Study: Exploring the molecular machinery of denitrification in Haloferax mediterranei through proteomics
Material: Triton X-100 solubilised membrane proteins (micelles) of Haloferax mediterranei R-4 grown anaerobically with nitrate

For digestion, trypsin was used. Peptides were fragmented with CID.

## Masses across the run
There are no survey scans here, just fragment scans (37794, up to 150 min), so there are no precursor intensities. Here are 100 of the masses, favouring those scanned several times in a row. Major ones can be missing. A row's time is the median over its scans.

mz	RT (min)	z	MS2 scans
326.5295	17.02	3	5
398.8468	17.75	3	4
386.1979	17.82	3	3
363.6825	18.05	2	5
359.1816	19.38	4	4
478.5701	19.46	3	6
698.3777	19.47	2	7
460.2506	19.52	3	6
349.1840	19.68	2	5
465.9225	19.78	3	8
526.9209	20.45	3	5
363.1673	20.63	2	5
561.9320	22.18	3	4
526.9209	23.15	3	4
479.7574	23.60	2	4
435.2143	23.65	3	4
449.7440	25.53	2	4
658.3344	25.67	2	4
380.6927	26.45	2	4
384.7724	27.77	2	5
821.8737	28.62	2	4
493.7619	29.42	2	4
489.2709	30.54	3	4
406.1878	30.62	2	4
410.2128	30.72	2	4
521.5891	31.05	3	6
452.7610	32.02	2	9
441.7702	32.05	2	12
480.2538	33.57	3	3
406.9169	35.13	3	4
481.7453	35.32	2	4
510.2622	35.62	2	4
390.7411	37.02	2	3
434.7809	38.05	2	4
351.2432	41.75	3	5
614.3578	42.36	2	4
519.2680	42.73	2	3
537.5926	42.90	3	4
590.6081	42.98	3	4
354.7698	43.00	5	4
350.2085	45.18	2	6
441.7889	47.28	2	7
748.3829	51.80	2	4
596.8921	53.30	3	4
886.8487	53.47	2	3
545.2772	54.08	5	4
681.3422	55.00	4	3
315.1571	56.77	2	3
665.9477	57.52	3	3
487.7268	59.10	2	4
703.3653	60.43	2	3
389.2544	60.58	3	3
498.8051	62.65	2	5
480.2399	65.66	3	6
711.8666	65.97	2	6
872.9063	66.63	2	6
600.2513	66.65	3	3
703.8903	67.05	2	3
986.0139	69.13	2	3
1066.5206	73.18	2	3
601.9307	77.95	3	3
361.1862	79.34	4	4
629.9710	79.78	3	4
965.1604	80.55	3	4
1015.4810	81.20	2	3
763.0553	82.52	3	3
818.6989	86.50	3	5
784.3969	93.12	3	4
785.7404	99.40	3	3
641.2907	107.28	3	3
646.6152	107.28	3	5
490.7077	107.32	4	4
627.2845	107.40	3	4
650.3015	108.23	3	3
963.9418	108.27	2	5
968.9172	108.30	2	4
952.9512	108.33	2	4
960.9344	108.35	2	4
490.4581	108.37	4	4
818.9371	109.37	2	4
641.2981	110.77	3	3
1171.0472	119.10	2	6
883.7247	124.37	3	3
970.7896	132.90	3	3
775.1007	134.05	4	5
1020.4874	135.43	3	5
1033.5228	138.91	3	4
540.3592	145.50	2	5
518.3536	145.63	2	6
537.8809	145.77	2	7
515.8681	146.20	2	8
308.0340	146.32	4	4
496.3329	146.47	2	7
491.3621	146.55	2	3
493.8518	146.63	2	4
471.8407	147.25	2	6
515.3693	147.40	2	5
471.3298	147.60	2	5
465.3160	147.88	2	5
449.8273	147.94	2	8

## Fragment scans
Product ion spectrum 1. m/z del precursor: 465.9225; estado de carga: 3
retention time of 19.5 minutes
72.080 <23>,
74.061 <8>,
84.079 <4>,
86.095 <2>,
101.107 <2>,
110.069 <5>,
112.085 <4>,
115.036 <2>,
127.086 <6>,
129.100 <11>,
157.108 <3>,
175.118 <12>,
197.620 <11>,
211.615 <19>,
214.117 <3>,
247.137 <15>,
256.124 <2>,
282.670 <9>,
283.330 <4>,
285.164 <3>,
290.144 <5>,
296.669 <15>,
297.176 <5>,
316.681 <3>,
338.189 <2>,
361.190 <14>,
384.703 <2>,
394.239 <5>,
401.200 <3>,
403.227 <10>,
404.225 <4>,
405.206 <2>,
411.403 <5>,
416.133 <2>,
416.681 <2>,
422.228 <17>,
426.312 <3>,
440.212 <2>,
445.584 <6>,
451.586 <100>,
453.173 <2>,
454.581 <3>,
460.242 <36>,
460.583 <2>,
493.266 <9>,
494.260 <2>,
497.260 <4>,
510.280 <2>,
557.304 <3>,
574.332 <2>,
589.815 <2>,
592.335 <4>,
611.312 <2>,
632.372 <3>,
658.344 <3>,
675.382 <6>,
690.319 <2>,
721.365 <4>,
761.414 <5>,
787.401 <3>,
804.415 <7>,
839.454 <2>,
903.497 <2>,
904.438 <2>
Best candidate: RQHAVETK(+43.01)LDR
Estimated probability: 90%
Source protein: Poly(3-hydroxyalkanoate) polymerase subunit PhaE (phaE, I3R9Z3)
Peak labels: 72.08 immonium V, 74.06 immonium T, 86.10 immonium L/I, 110.07 immonium H, 112.09 immonium R-NH3, 157.11 y(1)-H2O, 175.12 y(1), 211.62 b(3)^2, 247.14 b(4)^2, 285.16 b(2), 290.14 y(2), 296.67 b(5)^2, 338.19 y(5)^2, 361.19 b(6)^2, 401.20 internal-AVET, 403.23 y(3), 405.21 b(3)-NH3, 422.23 b(3), 460.24 prec-NH3^3, 493.27 b(4), 497.26 b(8)^2, 557.30 y(4)-NH3, 574.33 y(4), 592.34 b(5), 611.31 b(10)^2, 658.34 y(5)-NH3, 675.38 y(5), 721.37 b(6), 787.40 y(6)-NH3, 804.42 y(6), 903.50 y(7)

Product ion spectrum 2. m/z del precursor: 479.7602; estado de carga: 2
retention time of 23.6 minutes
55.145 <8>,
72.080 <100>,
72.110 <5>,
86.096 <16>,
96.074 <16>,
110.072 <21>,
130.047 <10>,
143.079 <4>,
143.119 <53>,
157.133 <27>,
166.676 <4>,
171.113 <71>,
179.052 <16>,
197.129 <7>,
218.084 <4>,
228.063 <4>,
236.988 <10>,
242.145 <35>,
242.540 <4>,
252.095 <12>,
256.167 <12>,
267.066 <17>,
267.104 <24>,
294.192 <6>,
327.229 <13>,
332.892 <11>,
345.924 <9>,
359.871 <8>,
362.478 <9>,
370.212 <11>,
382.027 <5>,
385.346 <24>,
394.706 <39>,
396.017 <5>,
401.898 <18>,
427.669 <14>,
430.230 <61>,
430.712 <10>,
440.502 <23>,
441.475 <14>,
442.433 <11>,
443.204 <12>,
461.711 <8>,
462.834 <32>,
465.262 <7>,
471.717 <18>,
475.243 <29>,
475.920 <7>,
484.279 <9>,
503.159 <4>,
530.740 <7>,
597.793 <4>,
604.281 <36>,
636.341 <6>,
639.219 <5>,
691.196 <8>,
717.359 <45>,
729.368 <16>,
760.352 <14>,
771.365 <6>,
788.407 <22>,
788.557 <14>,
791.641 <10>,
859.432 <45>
Best candidate: VAALEHYR
Estimated probability: 99%
Source protein: dolichyl-phosphooligosaccharide-protein glycotransferase (stt3, I3R4Y8)
Peak labels: 72.08 immonium V, 86.10 immonium L/I, 110.07 immonium H, 143.12 a(2), 171.11 b(2), 242.15 b(3), 256.17 internal-AAL, 394.71 y(6)^2, 430.23 y(7)^2, 475.24 y(3), 484.28 b(5), 604.28 y(4), 717.36 y(5), 771.37 y(6)-NH3, 788.41 y(6), 859.43 y(7)

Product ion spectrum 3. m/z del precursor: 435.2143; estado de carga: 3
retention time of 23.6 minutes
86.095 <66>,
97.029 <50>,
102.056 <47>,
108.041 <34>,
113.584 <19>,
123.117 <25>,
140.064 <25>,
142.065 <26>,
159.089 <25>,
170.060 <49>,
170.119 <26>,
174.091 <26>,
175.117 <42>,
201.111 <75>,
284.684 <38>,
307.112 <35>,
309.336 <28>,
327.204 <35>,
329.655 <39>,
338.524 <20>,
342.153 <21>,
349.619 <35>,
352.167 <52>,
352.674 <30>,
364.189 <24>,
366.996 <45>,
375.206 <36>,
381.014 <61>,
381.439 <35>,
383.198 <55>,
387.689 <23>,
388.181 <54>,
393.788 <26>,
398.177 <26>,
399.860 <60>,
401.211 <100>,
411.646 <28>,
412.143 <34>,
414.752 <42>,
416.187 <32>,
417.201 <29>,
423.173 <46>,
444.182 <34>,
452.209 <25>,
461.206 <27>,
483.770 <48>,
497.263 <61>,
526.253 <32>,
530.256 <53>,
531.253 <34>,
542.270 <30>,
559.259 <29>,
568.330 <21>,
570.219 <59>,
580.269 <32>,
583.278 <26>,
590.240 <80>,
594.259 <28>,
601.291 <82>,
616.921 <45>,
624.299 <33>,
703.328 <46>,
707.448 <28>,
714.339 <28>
Best candidate: WHHEIAEPER
Estimated probability: 99%
Source protein: Abhydrolase domain-containing 18 (HFX_1776, I3R5H1)
Peak labels: 86.10 immonium L/I, 102.06 immonium E, 159.09 immonium W, 175.12 y(1), 201.11 y(3)^2, 352.17 b(5)^2, 383.20 y(3)-H2O, 387.69 b(6)^2, 401.21 y(3), 452.21 b(7)^2, 461.21 b(3), 530.26 y(4), 583.28 y(5)-H2O, 590.24 b(4), 601.29 y(5), 703.33 b(5)

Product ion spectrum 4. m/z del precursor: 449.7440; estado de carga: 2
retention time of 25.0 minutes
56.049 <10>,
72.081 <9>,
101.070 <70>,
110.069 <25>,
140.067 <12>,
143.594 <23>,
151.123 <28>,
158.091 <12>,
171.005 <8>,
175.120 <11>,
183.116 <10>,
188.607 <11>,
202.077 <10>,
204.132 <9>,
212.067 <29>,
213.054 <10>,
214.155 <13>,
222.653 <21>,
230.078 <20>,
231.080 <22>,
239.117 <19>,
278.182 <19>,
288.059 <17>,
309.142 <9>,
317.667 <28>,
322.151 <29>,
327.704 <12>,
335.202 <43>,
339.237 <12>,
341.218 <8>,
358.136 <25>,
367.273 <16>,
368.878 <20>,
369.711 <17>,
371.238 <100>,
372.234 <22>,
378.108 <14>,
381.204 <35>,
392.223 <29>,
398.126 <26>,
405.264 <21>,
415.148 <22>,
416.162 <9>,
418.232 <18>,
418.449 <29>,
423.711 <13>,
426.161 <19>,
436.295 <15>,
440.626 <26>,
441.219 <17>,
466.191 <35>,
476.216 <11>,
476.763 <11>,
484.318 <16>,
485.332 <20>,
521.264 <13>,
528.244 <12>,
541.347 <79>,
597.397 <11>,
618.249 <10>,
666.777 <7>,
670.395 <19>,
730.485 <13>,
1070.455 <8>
Best candidate: DNQGIPVR
Estimated probability: 99%
Source protein: Elongation factor 2 (tef2, I3R1H0)
Peak labels: 72.08 immonium V, 101.07 immonium Q, 158.09 y(1)-NH3, 175.12 y(1), 212.07 b(2)-H2O, 213.05 b(2)-NH3, 230.08 b(2), 335.20 y(6)^2, 358.14 b(3), 371.24 y(3), 392.22 y(7)^2, 398.13 b(4)-NH3, 441.22 prec-NH3^2, 484.32 y(4), 528.24 b(5), 541.35 y(5)

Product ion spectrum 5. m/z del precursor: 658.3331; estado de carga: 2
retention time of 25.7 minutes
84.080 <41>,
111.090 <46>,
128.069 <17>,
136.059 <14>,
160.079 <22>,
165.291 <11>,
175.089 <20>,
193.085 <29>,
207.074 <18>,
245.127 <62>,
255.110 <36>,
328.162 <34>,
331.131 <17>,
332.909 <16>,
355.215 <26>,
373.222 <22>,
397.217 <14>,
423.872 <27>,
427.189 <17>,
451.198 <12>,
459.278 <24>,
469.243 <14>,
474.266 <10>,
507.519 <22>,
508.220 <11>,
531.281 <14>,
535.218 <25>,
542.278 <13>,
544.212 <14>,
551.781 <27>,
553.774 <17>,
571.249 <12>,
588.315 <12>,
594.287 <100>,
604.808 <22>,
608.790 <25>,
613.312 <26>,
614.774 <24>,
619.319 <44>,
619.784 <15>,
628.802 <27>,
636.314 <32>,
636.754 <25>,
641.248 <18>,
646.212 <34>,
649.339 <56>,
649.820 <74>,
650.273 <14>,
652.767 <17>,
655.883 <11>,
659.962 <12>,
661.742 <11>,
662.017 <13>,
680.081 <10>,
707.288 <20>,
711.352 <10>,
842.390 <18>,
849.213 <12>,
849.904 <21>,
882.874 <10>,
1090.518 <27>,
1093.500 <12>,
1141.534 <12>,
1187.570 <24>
Best candidate: KPFTGGDAVMHR
Estimated probability: 99%
Source protein: Extracellular solute-binding protein (rbsB-2, I3R826)
Peak labels: 84.08 immonium K-NH3, 355.22 b(3)-H2O, 373.22 b(3), 474.27 b(4), 542.28 y(4), 588.32 b(6), 594.29 y(11)^2, 613.31 y(5), 649.34 prec-H2O^2, 649.82 prec-NH3^2, 842.39 y(8), 1090.52 y(10), 1141.53 b(11), 1187.57 y(11)

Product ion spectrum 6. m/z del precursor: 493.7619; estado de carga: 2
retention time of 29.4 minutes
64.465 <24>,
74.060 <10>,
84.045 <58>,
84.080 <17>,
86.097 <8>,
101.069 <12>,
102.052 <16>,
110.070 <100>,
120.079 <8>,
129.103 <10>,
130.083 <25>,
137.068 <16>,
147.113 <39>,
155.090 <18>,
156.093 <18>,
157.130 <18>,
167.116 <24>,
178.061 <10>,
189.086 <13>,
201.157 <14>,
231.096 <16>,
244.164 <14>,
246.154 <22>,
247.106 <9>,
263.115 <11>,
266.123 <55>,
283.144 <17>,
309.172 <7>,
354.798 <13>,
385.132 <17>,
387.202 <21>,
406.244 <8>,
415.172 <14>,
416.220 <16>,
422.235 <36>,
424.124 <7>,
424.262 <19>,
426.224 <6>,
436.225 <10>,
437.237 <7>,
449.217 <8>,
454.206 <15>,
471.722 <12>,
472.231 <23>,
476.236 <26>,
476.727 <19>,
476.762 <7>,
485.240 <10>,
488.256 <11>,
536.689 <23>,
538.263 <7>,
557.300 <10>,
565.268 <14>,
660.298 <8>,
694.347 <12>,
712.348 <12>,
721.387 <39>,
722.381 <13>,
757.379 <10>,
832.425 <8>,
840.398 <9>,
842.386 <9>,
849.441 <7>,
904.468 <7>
Best candidate: HQGIEFQK
Estimated probability: 90%
Source protein: PHA granule-associated protein PhaP (phaP, I3R9Z2)
Peak labels: 84.05 immonium E-H2O, 84.08 immonium K-NH3, 86.10 immonium L/I, 101.07 immonium Q, 110.07 immonium H, 120.08 immonium F, 129.10 y(1)-H2O, 147.11 y(1), 266.12 b(2), 283.14 b(5)^2, 416.22 y(7)-H2O^2, 422.24 y(3), 436.23 b(4), 485.24 prec-NH3^2, 565.27 b(5), 712.35 b(6), 721.39 y(6), 832.43 y(7)-NH3, 840.40 b(7), 849.44 y(7)

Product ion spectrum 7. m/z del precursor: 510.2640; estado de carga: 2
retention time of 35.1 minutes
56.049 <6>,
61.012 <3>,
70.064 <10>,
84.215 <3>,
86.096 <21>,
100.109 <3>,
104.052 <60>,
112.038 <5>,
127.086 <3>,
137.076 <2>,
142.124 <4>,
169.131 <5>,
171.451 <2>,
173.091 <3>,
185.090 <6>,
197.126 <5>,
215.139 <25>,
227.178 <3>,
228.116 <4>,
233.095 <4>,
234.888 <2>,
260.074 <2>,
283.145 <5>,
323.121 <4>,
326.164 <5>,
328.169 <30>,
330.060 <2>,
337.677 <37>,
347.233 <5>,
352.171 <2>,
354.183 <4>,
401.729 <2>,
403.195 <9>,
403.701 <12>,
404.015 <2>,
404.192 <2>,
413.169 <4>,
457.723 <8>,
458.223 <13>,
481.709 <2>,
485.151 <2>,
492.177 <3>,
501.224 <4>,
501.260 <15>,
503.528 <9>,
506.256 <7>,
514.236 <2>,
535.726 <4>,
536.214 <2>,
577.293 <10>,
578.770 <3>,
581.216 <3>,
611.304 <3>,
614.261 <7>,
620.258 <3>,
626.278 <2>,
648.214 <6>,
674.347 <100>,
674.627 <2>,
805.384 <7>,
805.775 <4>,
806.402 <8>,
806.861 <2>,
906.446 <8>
Best candidate: LTMPATTER
Estimated probability: 99%
Source protein: Adenylosuccinate synthetase (purA, I3R3P6)
Peak labels: 70.06 immonium P, 86.10 immonium L/I, 104.05 immonium M, 173.09 internal-AT, 197.13 b(2)-H2O, 215.14 b(2), 233.10 internal-TM, 328.17 b(3)-H2O, 337.68 y(6)^2, 403.20 y(7)^2, 501.26 prec-H2O^2, 506.26 y(4), 577.29 y(5), 674.35 y(6), 805.38 y(7)

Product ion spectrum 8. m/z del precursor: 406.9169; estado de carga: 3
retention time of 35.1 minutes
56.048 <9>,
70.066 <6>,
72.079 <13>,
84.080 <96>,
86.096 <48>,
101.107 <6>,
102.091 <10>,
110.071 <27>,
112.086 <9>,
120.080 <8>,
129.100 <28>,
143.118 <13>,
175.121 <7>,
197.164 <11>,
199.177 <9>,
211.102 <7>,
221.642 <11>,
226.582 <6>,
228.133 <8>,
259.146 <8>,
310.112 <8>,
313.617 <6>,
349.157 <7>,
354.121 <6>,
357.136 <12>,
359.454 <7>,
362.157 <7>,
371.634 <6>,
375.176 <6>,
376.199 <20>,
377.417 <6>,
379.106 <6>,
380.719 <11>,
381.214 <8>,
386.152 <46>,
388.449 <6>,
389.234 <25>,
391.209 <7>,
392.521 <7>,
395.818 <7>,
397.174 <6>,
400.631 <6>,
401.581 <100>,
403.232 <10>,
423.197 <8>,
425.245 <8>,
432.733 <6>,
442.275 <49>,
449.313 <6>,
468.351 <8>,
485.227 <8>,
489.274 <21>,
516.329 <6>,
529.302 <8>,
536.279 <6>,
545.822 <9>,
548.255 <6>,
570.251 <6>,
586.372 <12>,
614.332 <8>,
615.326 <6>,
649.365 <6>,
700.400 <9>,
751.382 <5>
Best candidate: KLIIHGDPGIR
Estimated probability: 99%
Source protein: Uncharacterized protein (HFX_0661, I3R2C5)
Peak labels: 70.07 immonium P, 84.08 immonium K-NH3, 86.10 immonium L/I, 101.11 a(1), 110.07 immonium H, 112.09 immonium R-NH3, 175.12 y(1), 221.64 y(4)^2, 310.11 internal-HGD, 376.20 y(7)^2, 380.72 b(7)-NH3^2, 389.23 b(7)^2, 423.20 internal-IHGD, 425.25 y(4)-NH3, 432.73 y(8)^2, 442.28 y(4), 468.35 b(4), 489.27 y(9)^2, 545.82 y(10)^2, 614.33 y(6), 751.38 y(7)

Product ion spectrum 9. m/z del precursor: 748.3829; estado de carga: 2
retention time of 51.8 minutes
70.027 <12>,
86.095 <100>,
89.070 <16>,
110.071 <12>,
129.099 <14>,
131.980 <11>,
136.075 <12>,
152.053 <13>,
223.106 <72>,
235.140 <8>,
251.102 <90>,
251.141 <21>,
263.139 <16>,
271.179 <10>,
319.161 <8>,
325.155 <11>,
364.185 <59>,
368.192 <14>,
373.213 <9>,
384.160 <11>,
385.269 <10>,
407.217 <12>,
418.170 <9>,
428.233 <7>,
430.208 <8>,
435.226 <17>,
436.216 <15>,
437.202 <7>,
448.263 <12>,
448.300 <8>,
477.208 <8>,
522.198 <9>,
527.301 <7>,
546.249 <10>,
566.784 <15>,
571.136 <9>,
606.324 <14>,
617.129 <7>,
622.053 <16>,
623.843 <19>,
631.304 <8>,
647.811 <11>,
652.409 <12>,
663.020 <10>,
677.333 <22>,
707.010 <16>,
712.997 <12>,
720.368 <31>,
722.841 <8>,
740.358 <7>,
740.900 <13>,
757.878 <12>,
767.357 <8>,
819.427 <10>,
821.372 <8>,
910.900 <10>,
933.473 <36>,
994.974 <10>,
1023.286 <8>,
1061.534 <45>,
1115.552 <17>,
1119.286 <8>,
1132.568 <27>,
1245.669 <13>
Best candidate: SYIAQNVNGTGPFK
Estimated probability: 99%
Source protein: ABC-type dipeptide/oligopeptide/nickel transport system, substrate binding protein (dppA, I3R7C1)
Peak labels: 86.10 immonium L/I, 136.08 immonium Y, 223.11 a(2), 251.10 b(2), 364.19 b(3), 435.23 b(4), 448.26 y(4), 546.25 b(5)-NH3, 566.78 y(11)^2, 606.32 y(6), 677.33 b(6), 720.37 y(7), 819.43 y(8), 933.47 y(9), 1061.53 y(10), 1115.55 y(11)-NH3, 1132.57 y(11), 1245.67 y(12)

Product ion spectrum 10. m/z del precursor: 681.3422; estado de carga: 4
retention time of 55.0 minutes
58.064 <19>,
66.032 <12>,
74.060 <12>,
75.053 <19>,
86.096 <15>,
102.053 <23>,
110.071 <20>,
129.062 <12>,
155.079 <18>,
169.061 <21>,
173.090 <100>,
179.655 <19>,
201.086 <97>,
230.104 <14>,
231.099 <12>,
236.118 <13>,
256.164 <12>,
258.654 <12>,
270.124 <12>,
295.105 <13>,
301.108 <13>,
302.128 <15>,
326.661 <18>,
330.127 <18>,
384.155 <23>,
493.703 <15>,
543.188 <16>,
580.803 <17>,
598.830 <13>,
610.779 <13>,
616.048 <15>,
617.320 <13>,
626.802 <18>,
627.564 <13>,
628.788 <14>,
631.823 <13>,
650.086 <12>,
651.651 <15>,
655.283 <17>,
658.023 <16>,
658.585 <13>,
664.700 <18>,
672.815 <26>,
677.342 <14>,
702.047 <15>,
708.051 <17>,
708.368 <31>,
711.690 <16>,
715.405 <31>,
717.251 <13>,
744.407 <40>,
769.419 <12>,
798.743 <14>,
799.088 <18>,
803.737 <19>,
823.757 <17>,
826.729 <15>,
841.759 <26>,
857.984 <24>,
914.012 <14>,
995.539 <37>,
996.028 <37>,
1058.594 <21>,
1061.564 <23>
Best candidate: AEEGNTMYINIGPHHPATHGVLHVK
Estimated probability: 90%
Source protein: NADH dehydrogenase, subunit CD (Ubiquinone) (nuoCD, I3R386)
Peak labels: 74.06 y(1)^2, 86.10 immonium L/I, 110.07 immonium H, 173.09 a(2), 201.09 b(2), 330.13 b(3), 715.41 y(13)^2, 914.01 y(17)^2, 995.54 y(18)^2, 1058.59 y(10)

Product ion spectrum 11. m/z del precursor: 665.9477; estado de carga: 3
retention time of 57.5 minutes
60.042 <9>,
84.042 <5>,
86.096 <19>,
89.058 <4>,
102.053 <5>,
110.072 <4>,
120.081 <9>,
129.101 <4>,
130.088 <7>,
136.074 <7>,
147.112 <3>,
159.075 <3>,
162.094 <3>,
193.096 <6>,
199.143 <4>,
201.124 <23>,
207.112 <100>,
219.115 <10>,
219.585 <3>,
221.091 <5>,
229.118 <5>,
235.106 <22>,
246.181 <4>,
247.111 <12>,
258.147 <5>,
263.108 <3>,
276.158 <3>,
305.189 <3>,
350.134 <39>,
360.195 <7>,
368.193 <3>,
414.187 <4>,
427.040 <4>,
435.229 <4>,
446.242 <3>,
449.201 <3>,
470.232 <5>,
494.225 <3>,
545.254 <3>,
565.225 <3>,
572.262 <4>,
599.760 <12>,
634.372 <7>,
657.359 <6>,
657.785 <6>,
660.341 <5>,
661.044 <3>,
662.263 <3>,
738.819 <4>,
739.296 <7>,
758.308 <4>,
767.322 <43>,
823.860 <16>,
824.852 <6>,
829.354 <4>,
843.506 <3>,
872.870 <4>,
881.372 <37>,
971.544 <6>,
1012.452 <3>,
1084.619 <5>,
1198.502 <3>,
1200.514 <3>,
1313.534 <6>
Best candidate: SFDIGYDGEDHHIM(+15.99)SEK
Estimated probability: 95%
Source protein: Uncharacterized protein (HFX_5226, I3R9Z8)
Peak labels: 86.10 immonium L/I, 110.07 immonium H, 120.08 immonium F, 129.10 y(1)-H2O, 130.09 y(1)-NH3, 136.07 immonium Y, 147.11 y(1), 193.10 internal-GY-CO, 201.12 internal-DI-CO, 207.11 a(2), 221.09 internal-GY, 229.12 internal-DI, 235.11 b(2), 258.15 y(2)-H2O, 276.16 y(2), 350.13 b(3), 449.20 internal-DIGY, 599.76 y(10)^2, 738.82 y(12)^2, 758.31 y(13)-H2O^2, 767.32 y(13)^2, 823.86 y(14)^2, 872.87 y(15)-NH3^2, 881.37 y(15)^2, 1012.45 y(8), 1198.50 y(10), 1313.53 y(11)

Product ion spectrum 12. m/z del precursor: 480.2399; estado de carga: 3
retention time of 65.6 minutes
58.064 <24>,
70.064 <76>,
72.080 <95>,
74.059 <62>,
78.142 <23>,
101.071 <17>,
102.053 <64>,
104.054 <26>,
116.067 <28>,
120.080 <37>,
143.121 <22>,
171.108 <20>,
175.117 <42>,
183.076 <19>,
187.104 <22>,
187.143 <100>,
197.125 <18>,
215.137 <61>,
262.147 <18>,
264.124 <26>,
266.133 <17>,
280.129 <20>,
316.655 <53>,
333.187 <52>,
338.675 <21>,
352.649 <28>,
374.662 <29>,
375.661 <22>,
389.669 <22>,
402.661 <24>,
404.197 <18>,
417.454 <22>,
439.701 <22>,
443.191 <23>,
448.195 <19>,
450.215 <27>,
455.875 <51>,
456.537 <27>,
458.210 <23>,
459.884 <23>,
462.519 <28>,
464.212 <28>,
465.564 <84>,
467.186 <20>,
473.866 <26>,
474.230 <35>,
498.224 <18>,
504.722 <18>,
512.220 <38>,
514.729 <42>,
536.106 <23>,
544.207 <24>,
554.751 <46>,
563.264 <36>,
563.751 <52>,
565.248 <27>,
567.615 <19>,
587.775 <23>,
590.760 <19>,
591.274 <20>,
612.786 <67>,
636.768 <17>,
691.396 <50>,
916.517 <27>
Best candidate: TLVPPSDFQQLR with a calcium ion in place of two protons (+37.947 Da) (unlocalised)
Estimated probability: 40%
Source protein: DUF2267 domain-containing protein (HFX_1777, I3R5H2), if the peptide is right
Peak labels: 70.06 immonium P, 72.08 immonium V, 74.06 a(1), 101.07 immonium Q, 120.08 immonium F, 175.12 y(1), 187.14 a(2), 197.13 b(2)-H2O, 215.14 b(2), 474.23 prec-H2O^3, 514.73 y(8)^2, 554.75 y(9)-NH3^2, 563.26 y(9)^2, 612.79 y(10)^2, 691.40 y(5)

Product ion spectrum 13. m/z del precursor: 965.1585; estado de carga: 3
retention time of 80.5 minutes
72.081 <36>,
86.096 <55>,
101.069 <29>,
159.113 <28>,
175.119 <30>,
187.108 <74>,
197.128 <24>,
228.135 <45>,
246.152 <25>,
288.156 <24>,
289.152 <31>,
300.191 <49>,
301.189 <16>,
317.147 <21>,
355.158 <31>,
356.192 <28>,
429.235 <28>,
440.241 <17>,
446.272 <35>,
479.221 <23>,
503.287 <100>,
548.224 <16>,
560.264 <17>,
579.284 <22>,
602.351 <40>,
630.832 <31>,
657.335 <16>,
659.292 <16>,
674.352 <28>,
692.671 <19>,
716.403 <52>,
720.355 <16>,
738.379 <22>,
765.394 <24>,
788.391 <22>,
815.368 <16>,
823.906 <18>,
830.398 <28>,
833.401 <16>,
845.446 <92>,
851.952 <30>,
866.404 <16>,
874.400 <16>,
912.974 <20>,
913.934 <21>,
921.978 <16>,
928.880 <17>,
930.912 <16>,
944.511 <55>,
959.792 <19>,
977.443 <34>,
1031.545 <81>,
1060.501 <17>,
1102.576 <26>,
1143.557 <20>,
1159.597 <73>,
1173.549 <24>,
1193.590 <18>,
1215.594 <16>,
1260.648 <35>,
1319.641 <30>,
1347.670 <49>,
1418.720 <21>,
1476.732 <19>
Best candidate: SVIEGQTDFTIQVQSTGASVENVGSLAR
Estimated probability: 99%
Source protein: C4-dicarboxylate ABC transporter substrate-binding protein (imp, I3R8S8)
Peak labels: 72.08 immonium V, 86.10 immonium L/I, 159.11 a(2), 175.12 y(1), 187.11 b(2), 228.14 internal-QV, 246.15 y(2), 300.19 b(3), 317.15 internal-QST, 356.19 internal-QVQ, 429.24 b(4), 446.27 y(4), 503.29 y(5), 602.35 y(6), 630.83 y(13)^2, 674.35 y(14)^2, 716.40 y(7), 738.38 y(15)^2, 830.40 b(8), 845.45 y(8), 851.95 y(17)^2, 944.51 y(9), 977.44 b(9), 1031.55 y(10), 1060.50 b(10)-H2O, 1102.58 y(11), 1159.60 y(12), 1260.65 y(13), 1319.64 b(12), 1347.67 y(14), 1418.72 b(13)

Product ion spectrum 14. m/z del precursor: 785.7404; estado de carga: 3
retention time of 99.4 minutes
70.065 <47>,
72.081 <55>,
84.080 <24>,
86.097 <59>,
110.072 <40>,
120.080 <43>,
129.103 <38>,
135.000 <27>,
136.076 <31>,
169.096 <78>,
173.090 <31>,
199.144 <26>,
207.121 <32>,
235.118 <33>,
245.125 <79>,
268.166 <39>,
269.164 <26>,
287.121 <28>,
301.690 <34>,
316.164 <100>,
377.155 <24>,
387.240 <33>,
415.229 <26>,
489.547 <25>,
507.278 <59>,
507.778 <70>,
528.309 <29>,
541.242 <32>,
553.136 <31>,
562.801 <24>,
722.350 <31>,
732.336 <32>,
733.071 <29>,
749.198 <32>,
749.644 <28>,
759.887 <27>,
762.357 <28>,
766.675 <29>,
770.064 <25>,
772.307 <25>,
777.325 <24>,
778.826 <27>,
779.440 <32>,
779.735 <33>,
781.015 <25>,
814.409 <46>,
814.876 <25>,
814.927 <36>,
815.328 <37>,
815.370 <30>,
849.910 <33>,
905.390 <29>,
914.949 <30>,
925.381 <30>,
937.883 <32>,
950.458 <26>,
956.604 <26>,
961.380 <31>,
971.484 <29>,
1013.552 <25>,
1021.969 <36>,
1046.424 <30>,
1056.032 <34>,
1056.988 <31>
Best candidate: FPAVIEAAADDLEPHTIATFAR
Estimated probability: 90%
Source protein: Arginine--tRNA ligase (argS, I3R1D8)
Peak labels: 70.07 immonium P, 72.08 immonium V, 86.10 immonium L/I, 110.07 immonium H, 120.08 immonium F, 245.13 b(2), 268.17 internal-PAV, 316.16 b(3), 415.23 b(4), 507.28 y(9)^2, 507.78 y(9)^2 iso1, 528.31 b(5), 562.80 y(10)-H2O^2, 779.44 y(7), 779.74 prec-H2O^3, 814.41 y(15)^2, 849.91 y(16)^2, 1013.55 y(9), 1056.03 y(20)^2

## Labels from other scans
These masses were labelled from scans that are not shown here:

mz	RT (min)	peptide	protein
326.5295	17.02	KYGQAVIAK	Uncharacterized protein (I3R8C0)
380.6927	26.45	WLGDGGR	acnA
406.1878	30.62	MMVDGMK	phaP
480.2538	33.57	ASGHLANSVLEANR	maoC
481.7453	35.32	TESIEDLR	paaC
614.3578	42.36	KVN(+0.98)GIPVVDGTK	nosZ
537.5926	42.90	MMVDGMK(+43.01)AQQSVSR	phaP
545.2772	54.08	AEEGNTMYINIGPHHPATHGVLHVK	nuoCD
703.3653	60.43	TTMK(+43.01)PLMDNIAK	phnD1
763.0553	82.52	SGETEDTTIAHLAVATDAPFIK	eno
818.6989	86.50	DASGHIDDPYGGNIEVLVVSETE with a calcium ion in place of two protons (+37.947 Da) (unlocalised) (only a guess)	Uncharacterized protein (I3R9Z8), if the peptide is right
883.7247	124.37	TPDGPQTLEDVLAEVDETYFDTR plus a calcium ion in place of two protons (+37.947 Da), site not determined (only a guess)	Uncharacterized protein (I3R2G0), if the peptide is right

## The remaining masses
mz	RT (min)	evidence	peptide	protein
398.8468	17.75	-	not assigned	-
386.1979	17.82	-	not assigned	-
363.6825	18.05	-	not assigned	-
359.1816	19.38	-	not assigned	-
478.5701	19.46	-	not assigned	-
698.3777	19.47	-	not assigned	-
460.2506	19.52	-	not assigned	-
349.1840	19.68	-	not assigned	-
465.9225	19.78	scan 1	RQHAVETK(+43.01)LDR	phaE
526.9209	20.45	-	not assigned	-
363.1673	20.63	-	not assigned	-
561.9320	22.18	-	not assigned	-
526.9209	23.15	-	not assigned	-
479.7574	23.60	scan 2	VAALEHYR	stt3
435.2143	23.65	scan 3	WHHEIAEPER	Abhydrolase domain-containing 18 (I3R5H1)
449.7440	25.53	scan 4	DNQGIPVR	tef2
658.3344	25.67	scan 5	KPFTGGDAVMHR	rbsB-2
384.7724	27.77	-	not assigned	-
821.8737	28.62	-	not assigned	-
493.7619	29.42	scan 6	HQGIEFQK	phaP
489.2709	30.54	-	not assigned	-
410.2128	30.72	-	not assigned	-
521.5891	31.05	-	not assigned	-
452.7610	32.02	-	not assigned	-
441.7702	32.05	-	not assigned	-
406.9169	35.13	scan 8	KLIIHGDPGIR	Uncharacterized protein (I3R2C5)
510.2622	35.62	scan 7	LTMPATTER	purA
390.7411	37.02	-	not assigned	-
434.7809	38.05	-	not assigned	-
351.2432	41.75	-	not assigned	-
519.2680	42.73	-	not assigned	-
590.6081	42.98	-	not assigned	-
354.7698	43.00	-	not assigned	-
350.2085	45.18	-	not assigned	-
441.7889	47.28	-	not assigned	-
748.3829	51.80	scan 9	SYIAQNVNGTGPFK	dppA
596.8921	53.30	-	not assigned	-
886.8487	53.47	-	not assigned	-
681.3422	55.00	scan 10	AEEGNTMYINIGPHHPATHGVLHVK	nuoCD
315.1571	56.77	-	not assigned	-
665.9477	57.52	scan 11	SFDIGYDGEDHHIM(+15.99)SEK	Uncharacterized protein (I3R9Z8)
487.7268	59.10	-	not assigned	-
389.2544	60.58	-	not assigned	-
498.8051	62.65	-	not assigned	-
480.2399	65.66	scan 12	TLVPPSDFQQLR, carrying a calcium ion in place of two protons (+37.947 Da) at an undetermined site (only a guess)	DUF2267 domain-containing protein (I3R5H2), if the peptide is right
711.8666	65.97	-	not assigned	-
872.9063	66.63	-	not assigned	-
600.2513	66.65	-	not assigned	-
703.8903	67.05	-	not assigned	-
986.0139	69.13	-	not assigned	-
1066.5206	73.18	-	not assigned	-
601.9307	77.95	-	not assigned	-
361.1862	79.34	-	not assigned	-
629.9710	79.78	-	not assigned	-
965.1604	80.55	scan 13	SVIEGQTDFTIQVQSTGASVENVGSLAR	imp
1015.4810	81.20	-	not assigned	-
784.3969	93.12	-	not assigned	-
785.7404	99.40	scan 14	FPAVIEAAADDLEPHTIATFAR	argS
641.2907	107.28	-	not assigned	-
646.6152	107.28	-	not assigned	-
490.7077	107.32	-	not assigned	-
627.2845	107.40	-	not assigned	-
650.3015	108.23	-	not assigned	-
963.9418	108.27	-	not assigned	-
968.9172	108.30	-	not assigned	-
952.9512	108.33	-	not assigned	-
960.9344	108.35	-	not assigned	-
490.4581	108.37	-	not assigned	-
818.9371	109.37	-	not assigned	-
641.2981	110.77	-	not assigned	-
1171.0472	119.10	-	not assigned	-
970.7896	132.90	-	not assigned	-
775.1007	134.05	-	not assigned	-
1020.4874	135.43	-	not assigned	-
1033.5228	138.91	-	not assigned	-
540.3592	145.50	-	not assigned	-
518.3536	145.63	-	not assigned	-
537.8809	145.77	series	probably a PEG-type polymer or detergent, one of a series 44.026 Da apart in neutral mass	-
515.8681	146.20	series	probably a PEG-type polymer or detergent, one of a series 44.026 Da apart in neutral mass	-
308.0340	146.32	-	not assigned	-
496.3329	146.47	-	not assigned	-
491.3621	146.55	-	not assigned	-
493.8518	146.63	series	probably a PEG-type polymer or detergent, one of a series 44.026 Da apart in neutral mass	-
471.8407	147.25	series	probably a PEG-type polymer or detergent, one of a series 44.026 Da apart in neutral mass	-
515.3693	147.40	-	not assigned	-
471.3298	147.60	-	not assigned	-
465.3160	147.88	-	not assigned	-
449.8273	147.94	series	probably a PEG-type polymer or detergent, one of a series 44.026 Da apart in neutral mass	-

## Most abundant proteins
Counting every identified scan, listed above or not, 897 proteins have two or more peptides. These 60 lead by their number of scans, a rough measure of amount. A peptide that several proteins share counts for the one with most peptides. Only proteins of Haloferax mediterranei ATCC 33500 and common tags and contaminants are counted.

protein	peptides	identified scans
Nitrous-oxide reductase (nosZ, I3R9L6)	89	224
NADH dehydrogenase, subunit CD (Ubiquinone) (nuoCD, I3R386)	56	170
succinate dehydrogenase (sdhA, I3R8D5)	58	155
ABC transporter substrate-binding protein (oppA, I3R270)	38	126
PHA granule-associated protein PhaP (phaP, I3R9Z2)	19	118
Poly(3-hydroxyalkanoate) polymerase subunit PhaE (phaE, I3R9Z3)	28	117
ABC transporter (HFX_1477, I3R4M5)	38	114
A-type ATP synthase subunit B (atpB, I3R1D2)	37	112
ABC transporter substrate-binding protein (dppA, I3R0P6)	48	110
Phosphoesterase (hflC, I3R2N0)	42	110
A-type ATP synthase subunit A (atpA, I3R1D1)	43	101
Poly(3-hydroxyalkanoate) polymerase subunit PhaC (phaC, I3R9Z4)	43	98
Copper-containing nitrite reductase (aniA, I3R6L2)	23	97
Uncharacterized protein (HFX_5226, I3R9Z8)	23	91
Extracellular solute-binding protein (rbsB-2, I3R826)	36	90
Membrane protein (aniA, I3R6M2)	35	90
C4-dicarboxylate ABC transporter substrate-binding protein (imp, I3R8S8)	28	87
A-type ATP synthase subunit C (atpC, I3R1C9)	35	85
A-type ATP synthase subunit I (atpI, I3R1C6)	35	83
Succinate dehydrogenase (sdhB, I3R8D6)	29	77
Adhesin (znuA, I3R775)	33	76
HEAT repeat domain-containing protein (HFX_1018, I3R3C6)	30	74
A-type ATP synthase subunit E (atpE, I3R1C8)	20	73
Thermosome, beta subunit (thsB, I3R1P8)	33	70
Elongation factor 1-alpha (tef1A, I3R1H3)	33	70
Dipeptide/oligopeptide/nickel ABC transporter periplasmic substrate-binding protein (C439_05115, M0J317)	41	65
Gas vesicle protein C (gvpC, Q02228)	21	65
4Fe-4S dicluster domain-containing protein (hdrD, I3R150)	30	62
Dimethyl sulfoxide reductase (dmsA, I3R6N6)	41	61
Keratin, type II cytoskeletal 1 (KRT1, P04264, Homo sapiens), a common contaminant	34	60
Thermosome, alpha subunit (thsA, I3R0X3)	34	60
A-type ATP synthase subunit D (atpD, I3R1D4)	28	56
Respiratory nitrate reductase subunit alpha (narG, I3R9M9)	41	55
proline dehydrogenase (yusM, I3R1E5)	26	52
Keratin, type I cytoskeletal 10 (KRT10, P13645, Homo sapiens), a common contaminant	33	49
Serine protease (HFX_6076, I3RAE3)	25	49
DUF2267 domain-containing protein (HFX_1777, I3R5H2)	14	49
Enoyl-CoA hydratase (maoC, I3R9Z0)	18	48
Catalase-peroxidase (perA, I3R5Q4)	28	47
Phosphonate ABC transporter, periplasmic phosphonate-binding protein (phnD1, I3R6I7)	24	47
ABC-type iron(III) transport system,substrate-binding protein (sfuA, I3R5I9)	21	47
NADH dehydrogenase (nuoB, I3R385)	20	47
Thermosome subunit (E6P09_06720, A0A4P8P7U9)	25	46
Aconitate hydratase (acnA, I3R1X8)	26	45
Phage-shock protein (pspA, I3R7X6)	22	44
Nucleotide pyrophosphatase (HFX_0702, I3R2G5)	25	43
Molybdate transport protein (HFX_1982, I3R615)	24	43
Carbohydrate ABC transporter substrate-binding protein (HFX_2896, I3R8K6)	19	43
Uncharacterized protein (HFX_2807, I3R8C0)	17	43
Acetate--CoA ligase (acs, I3R2Y1)	30	42
2-methylcitrate dehydratase (prpD, I3R9U2)	27	42
Cytochrome B (norB, I3R6L7)	21	42
ATP synthase subunit H (atpH, I3R1C5)	18	42
MBL fold metallo-hydrolase (C439_02602, M0J968)	15	42
Chaperone protein DnaK (dnaK, Q9HHB9)	22	40
ABC-type dipeptide/oligopeptide/nickel transport system, substrate binding protein (dppA, I3R7C1)	21	40
Abhydrolase domain-containing 18 (HFX_1776, I3R5H1)	27	39
Large ribosomal subunit protein uL10 (rplJ, I3R884)	22	39
Phenylacetate-CoA oxygenase subunit PaaI (paaC, I3RB87)	20	39
2-oxo acid dehydrogenase subunit E2 (pdhC, I3R8Q8)	24	38